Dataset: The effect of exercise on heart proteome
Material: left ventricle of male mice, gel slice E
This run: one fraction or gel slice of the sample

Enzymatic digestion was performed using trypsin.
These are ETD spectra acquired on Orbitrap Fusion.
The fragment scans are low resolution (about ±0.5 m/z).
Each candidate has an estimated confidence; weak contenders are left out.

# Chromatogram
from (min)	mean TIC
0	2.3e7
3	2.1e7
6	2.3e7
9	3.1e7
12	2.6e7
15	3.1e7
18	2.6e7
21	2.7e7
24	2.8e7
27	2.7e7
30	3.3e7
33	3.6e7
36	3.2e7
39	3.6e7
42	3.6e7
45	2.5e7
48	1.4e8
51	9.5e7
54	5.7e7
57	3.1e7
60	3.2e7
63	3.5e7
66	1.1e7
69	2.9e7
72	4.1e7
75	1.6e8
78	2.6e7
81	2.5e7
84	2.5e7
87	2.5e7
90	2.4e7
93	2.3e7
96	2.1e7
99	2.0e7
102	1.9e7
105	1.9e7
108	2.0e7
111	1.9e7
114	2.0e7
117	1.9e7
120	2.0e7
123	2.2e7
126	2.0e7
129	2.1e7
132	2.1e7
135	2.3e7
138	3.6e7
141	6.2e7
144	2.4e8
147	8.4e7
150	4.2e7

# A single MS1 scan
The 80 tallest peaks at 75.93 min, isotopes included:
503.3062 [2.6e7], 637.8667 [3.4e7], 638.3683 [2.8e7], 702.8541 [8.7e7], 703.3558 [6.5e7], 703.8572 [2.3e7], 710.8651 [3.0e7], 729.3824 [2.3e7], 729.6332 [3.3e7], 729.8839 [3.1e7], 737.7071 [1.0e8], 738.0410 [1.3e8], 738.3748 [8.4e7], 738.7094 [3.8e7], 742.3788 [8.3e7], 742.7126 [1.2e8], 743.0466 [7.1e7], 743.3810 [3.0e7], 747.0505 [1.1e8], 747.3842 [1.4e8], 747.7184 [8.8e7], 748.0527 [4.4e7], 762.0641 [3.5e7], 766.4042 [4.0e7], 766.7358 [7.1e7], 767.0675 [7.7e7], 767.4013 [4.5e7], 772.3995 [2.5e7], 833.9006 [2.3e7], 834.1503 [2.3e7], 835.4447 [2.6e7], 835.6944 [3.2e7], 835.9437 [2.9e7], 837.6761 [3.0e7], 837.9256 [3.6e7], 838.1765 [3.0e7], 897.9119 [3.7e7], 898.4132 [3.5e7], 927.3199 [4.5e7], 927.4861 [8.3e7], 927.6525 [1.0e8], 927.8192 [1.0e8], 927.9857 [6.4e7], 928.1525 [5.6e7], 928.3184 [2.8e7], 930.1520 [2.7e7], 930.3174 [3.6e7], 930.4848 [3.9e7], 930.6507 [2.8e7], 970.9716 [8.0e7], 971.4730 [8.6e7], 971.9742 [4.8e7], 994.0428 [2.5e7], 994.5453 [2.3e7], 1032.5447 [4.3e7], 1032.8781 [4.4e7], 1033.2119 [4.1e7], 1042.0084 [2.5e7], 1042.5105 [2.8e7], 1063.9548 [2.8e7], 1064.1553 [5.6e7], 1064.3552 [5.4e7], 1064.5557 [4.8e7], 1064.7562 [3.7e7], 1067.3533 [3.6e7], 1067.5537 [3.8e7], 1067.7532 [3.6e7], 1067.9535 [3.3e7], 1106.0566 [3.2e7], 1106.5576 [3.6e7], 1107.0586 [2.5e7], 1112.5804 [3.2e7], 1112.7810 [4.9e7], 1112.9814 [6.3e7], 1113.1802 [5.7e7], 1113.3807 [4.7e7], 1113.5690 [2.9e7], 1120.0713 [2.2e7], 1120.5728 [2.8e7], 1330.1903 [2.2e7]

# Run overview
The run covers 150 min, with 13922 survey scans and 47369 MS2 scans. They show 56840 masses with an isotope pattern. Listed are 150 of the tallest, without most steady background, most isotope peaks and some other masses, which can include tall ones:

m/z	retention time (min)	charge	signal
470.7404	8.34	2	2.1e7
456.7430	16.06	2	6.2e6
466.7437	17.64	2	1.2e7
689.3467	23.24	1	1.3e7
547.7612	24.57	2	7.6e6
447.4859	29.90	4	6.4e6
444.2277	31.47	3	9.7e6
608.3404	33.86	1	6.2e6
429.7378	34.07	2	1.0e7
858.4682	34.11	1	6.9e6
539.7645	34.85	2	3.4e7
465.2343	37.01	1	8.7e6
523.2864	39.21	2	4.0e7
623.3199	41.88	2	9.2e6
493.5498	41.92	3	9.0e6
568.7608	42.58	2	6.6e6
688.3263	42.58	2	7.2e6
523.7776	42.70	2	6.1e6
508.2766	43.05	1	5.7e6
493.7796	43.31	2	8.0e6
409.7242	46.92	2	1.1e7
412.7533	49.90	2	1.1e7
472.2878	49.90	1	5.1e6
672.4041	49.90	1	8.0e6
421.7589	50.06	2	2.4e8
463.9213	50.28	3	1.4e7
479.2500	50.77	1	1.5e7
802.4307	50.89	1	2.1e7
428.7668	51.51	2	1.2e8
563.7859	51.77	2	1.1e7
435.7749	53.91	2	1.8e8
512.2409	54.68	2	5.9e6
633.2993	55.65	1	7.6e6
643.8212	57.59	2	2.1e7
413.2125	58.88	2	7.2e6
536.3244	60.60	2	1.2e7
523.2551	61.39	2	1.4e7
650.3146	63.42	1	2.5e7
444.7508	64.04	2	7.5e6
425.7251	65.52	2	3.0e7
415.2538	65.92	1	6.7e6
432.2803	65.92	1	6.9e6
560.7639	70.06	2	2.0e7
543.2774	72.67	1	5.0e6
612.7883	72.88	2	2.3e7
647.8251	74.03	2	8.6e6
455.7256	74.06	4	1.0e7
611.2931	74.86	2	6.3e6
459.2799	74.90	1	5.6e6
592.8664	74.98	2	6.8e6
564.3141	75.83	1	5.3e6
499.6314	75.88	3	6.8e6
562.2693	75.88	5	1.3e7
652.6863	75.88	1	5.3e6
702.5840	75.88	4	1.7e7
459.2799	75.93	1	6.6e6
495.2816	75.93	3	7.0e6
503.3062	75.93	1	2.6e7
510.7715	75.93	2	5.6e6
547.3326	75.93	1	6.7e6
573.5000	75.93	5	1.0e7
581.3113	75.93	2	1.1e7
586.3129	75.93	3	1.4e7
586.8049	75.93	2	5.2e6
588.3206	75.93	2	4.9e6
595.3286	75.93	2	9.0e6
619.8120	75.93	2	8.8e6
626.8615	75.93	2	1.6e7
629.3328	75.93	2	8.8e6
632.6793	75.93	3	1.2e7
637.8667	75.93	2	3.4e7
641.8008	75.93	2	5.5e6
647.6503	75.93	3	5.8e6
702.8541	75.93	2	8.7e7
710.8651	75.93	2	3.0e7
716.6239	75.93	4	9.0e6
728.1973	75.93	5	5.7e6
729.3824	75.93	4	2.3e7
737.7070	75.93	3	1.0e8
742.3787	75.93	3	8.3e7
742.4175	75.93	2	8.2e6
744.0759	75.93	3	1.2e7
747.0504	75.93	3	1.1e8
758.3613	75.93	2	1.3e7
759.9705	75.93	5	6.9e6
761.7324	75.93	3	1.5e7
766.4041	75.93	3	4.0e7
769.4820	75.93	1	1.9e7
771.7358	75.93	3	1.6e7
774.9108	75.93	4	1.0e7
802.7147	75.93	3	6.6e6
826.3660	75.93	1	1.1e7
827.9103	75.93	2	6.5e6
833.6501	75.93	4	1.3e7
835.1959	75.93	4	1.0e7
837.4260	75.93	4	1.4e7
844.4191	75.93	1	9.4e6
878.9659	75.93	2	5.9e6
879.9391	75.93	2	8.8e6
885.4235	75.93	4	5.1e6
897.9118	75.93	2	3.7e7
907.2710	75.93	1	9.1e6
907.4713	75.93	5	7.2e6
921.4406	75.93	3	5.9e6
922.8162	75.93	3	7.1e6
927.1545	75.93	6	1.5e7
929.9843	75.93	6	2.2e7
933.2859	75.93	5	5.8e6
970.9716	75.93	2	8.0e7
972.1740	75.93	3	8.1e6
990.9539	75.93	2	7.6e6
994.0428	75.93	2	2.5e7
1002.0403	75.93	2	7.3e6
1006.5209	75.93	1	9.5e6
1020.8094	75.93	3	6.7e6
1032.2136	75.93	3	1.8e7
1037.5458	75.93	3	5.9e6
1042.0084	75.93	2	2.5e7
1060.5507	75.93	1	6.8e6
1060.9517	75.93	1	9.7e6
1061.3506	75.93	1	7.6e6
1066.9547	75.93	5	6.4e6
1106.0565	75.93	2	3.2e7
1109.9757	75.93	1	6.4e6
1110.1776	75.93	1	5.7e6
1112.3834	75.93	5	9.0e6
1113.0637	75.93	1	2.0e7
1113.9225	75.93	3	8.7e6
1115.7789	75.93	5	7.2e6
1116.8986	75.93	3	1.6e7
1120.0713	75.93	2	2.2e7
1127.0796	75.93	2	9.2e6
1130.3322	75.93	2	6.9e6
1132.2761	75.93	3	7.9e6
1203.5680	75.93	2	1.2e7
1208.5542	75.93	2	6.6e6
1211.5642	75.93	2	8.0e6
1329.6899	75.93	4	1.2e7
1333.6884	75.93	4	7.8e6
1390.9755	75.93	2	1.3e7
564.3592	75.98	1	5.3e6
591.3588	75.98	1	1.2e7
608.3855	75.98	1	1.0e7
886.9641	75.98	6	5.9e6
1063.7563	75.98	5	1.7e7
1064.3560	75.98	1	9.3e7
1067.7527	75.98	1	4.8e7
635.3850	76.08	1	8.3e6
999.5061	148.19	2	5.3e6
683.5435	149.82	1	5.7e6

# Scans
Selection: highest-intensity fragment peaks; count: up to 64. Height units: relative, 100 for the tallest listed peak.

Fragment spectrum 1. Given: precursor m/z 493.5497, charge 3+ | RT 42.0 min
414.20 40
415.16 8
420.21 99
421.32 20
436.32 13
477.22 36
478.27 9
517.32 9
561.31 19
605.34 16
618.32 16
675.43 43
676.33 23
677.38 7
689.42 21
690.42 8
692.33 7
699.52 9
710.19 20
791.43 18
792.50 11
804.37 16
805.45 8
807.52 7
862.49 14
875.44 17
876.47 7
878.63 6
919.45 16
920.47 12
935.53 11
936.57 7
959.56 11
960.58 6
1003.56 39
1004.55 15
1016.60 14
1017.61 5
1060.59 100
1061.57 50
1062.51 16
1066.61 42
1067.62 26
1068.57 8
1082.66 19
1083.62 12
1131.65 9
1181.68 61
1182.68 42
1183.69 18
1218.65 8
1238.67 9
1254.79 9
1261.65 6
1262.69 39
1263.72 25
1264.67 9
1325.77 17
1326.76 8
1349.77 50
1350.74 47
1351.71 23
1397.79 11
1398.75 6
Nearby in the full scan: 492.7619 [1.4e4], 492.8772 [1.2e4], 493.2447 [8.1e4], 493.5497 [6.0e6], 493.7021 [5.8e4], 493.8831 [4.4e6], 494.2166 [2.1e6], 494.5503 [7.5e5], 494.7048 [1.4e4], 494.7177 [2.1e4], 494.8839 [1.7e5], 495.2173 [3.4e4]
Sequence: HSGDFGADAQGAMSK
Conf.: very high
Protein: Myoglobin (Mb, P04247)
Fragment annotation: 414.20 (c4+); 420.21 (z4+); 477.22 (z5+); 561.31 (c5+); 605.34 (z6+); 618.32 (c6+); 675.43 (c14++); 689.42 (c7+); 791.43 (z8+); 804.37 (c8+); 862.49 (z9+); 875.44 (c9+); 919.45 (z10+); 1003.56 (c10+); 1060.59 (c11+); 1066.61 (z11+); 1131.65 (c12+); 1181.68 (z12+); 1238.67 (z13+); 1262.69 (c13+); 1325.77 (z14+); 1349.77 (c14+)

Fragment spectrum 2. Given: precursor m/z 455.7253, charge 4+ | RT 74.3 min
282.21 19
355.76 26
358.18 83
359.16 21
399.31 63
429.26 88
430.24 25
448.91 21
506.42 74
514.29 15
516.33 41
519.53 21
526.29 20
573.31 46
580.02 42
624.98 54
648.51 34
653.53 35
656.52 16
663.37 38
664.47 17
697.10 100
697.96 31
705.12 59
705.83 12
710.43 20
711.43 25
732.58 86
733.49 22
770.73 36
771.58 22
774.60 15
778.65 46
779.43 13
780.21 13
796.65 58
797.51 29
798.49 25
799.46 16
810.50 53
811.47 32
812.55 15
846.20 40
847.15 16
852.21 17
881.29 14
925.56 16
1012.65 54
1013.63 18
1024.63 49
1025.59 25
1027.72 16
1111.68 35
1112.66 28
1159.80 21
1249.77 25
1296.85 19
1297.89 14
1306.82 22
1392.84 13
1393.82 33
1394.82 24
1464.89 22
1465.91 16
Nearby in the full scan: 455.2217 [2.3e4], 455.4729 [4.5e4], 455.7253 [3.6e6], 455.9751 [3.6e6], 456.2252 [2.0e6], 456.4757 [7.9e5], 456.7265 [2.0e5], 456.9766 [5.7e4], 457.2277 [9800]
Sequence: TYFPHFDVSHGSAQVK
Conf.: very high
Protein: Hemoglobin subunit alpha (Hba, P01942) (or a close relative)
Fragment annotation: 282.21 (c2+); 358.18 (z3+); 399.31 (z8++); 429.26 (z4+ or c3+); 448.91 (z9++); 506.42 (z10++); 516.33 (z5+); 526.29 (c4+); 573.31 (z6+); 580.02 (z11++); 624.98 (c10++); 648.51 (z12++); 653.53 (c11++); 663.37 (c5+); 697.10 (z13++ or c12++); 710.43 (z7+); 732.58 (c13++); 770.73 (z14++); 796.65 (c14++); 810.50 (c6+); 846.20 (c15++); 852.21 (z15++); 925.56 (c7+); 1024.63 (c8+); 1111.68 (c9+); 1392.84 (z13+ or c12+)

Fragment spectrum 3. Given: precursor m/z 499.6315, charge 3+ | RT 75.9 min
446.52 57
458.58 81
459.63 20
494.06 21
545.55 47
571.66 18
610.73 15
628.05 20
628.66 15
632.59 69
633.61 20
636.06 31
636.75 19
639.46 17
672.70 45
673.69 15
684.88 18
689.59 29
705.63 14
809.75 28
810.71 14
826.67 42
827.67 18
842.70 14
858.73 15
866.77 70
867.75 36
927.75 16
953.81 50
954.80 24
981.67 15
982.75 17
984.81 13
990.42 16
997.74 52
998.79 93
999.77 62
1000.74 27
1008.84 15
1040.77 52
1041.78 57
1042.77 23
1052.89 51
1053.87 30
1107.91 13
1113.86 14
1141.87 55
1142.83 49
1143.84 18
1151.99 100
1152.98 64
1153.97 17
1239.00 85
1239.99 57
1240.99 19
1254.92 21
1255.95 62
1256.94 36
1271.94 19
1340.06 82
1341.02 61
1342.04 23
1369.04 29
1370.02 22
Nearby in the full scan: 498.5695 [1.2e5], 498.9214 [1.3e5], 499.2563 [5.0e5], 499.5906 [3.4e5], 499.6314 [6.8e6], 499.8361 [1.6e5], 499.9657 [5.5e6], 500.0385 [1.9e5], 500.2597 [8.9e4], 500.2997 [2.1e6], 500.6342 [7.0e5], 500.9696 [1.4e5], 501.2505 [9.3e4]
Sequence: LILTLTHGSVVSTR
Conf.: very high
Protein: Fatty acid-binding protein, heart (Fabp3, P11404)
Fragment annotation: 446.52 (z4+); 458.58 (c4+); 545.55 (z5+); 571.66 (c5+); 628.05 (z12++); 632.59 (z6+); 672.70 (c6+); 684.88 (z13++); 689.59 (z7+); 809.75 (c7+); 826.67 (z8+); 866.77 (c8+); 927.75 (z9+); 953.81 (c9+); 1040.77 (z10+); 1052.89 (c10+); 1141.87 (z11+); 1151.99 (c11+); 1239.00 (c12+); 1254.92 (z12+); 1340.06 (c13+)

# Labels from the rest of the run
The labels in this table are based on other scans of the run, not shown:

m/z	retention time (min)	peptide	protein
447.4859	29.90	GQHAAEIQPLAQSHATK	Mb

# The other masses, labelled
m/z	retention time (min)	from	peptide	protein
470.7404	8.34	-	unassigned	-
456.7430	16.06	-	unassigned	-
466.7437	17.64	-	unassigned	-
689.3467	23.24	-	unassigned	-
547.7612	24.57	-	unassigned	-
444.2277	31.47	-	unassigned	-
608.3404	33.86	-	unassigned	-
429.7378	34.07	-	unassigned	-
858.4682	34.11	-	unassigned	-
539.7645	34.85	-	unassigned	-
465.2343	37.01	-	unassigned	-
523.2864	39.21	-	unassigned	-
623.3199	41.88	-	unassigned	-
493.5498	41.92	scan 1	HSGDFGADAQGAMSK	Mb
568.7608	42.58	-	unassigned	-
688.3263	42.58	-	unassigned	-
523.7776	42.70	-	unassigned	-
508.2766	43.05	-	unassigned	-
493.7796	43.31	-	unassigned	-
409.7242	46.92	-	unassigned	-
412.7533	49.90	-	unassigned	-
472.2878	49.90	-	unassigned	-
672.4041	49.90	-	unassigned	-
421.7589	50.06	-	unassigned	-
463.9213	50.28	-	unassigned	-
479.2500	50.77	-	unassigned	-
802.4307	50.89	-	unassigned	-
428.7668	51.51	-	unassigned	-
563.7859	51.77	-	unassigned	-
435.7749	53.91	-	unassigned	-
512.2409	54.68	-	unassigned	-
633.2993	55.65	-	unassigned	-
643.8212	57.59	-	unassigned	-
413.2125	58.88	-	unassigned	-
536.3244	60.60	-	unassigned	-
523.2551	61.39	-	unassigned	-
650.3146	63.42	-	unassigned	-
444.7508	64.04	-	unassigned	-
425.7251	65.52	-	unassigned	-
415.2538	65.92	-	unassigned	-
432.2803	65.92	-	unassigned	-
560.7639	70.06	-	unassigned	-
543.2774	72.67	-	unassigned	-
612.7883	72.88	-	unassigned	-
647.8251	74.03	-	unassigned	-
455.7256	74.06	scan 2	TYFPHFDVSHGSAQVK	Hba (or a close relative)
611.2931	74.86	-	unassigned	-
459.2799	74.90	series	probably an ethoxylated polymer, one of a series 44.026 Da apart in neutral mass	-
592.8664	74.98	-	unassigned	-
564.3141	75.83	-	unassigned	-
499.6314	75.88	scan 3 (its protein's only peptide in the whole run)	LILTLTHGSVVSTR	Fabp3 (rests on one peptide)
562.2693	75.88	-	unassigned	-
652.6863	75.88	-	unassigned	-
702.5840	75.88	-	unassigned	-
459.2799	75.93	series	probably an ethoxylated polymer, one of a series 44.026 Da apart in neutral mass	-
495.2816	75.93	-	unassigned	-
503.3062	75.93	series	probably an ethoxylated polymer, one of a series 44.026 Da apart in neutral mass	-
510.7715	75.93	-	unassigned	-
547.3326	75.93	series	probably an ethoxylated polymer, one of a series 44.026 Da apart in neutral mass	-
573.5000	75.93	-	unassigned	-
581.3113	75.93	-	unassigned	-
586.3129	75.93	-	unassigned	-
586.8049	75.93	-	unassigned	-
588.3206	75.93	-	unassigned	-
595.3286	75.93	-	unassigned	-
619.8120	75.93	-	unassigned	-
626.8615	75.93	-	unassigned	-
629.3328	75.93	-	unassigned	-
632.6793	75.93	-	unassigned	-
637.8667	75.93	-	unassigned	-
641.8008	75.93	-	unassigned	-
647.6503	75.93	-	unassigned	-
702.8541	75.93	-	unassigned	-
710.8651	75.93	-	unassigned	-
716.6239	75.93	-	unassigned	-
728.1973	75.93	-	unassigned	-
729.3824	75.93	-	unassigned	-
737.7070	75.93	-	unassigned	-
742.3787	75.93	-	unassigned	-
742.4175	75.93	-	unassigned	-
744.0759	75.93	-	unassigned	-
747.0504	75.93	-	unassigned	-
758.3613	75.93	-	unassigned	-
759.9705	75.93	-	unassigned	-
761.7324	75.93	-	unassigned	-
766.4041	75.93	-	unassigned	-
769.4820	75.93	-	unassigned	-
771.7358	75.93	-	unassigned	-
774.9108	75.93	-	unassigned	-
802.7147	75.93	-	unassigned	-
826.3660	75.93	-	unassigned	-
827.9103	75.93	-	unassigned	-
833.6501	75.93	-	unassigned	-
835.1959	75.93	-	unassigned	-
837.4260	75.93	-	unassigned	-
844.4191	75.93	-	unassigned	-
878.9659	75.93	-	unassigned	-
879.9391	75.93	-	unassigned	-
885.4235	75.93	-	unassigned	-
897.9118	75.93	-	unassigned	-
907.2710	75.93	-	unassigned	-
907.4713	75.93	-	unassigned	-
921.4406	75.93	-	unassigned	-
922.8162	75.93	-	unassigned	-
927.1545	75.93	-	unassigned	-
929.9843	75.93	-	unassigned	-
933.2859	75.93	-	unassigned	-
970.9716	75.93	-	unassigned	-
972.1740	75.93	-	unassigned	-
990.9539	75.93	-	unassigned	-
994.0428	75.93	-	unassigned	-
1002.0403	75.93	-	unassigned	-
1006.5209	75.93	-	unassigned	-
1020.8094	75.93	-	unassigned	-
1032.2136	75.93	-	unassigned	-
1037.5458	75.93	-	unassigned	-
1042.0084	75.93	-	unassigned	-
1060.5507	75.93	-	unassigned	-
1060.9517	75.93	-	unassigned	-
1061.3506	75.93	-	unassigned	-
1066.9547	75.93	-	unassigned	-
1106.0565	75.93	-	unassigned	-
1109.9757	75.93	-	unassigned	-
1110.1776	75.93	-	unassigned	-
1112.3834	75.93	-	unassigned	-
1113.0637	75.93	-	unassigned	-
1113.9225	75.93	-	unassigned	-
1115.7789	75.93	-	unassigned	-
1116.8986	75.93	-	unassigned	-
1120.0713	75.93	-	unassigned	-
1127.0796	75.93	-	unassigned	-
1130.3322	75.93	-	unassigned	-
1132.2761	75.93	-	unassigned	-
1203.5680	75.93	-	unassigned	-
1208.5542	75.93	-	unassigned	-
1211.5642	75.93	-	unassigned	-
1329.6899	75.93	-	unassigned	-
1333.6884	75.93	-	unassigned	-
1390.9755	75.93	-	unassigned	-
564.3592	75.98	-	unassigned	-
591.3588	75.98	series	probably an ethoxylated polymer, one of a series 44.026 Da apart in neutral mass	-
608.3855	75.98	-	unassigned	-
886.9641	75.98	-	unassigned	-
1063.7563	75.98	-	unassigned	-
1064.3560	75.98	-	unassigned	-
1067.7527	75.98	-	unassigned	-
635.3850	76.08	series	probably an ethoxylated polymer, one of a series 44.026 Da apart in neutral mass	-
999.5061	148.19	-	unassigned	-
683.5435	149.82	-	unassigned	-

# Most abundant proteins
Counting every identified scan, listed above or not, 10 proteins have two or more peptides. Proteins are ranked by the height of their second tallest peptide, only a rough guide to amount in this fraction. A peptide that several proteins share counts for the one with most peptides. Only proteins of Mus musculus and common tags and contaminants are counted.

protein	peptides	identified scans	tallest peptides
Hemoglobin subunit alpha (Hba, P01942)	2	13	1.6e7 1.0e7
Myoglobin (Mb, P04247)	6	48	9.0e6 6.4e6 1.1e6
Nucleoside diphosphate kinase B (Nme2, Q01768)	3	6	2.6e6 2.4e6 1.6e6
Troponin C, slow skeletal and cardiac muscles (Tnnc1, P19123)	2	2	1.4e6 2.8e5
ATP synthase peripheral stalk subunit d, mitochondrial (Atp5pd, Q9DCX2)	2	3	2.1e6 1.4e5
Myosin regulatory light chain 2, ventricular/cardiac muscle isoform (Myl2, P51667)	2	7	1.3e5 1.2e5
Myosin-6 (Myh6, Q02566)	2	3	9.7e4 6.1e4
Hemoglobin subunit beta-1 (Hbb-b1, P02088)	2	5	1.1e5 0
Isocitrate dehydrogenase [NADP], mitochondrial (Idh2, P54071)	2	2	7.4e5 0
NADH dehydrogenase [ubiquinone] 1 alpha subcomplex subunit 6 (Ndufa6, Q9CQZ5)	2	2	9.2e5 0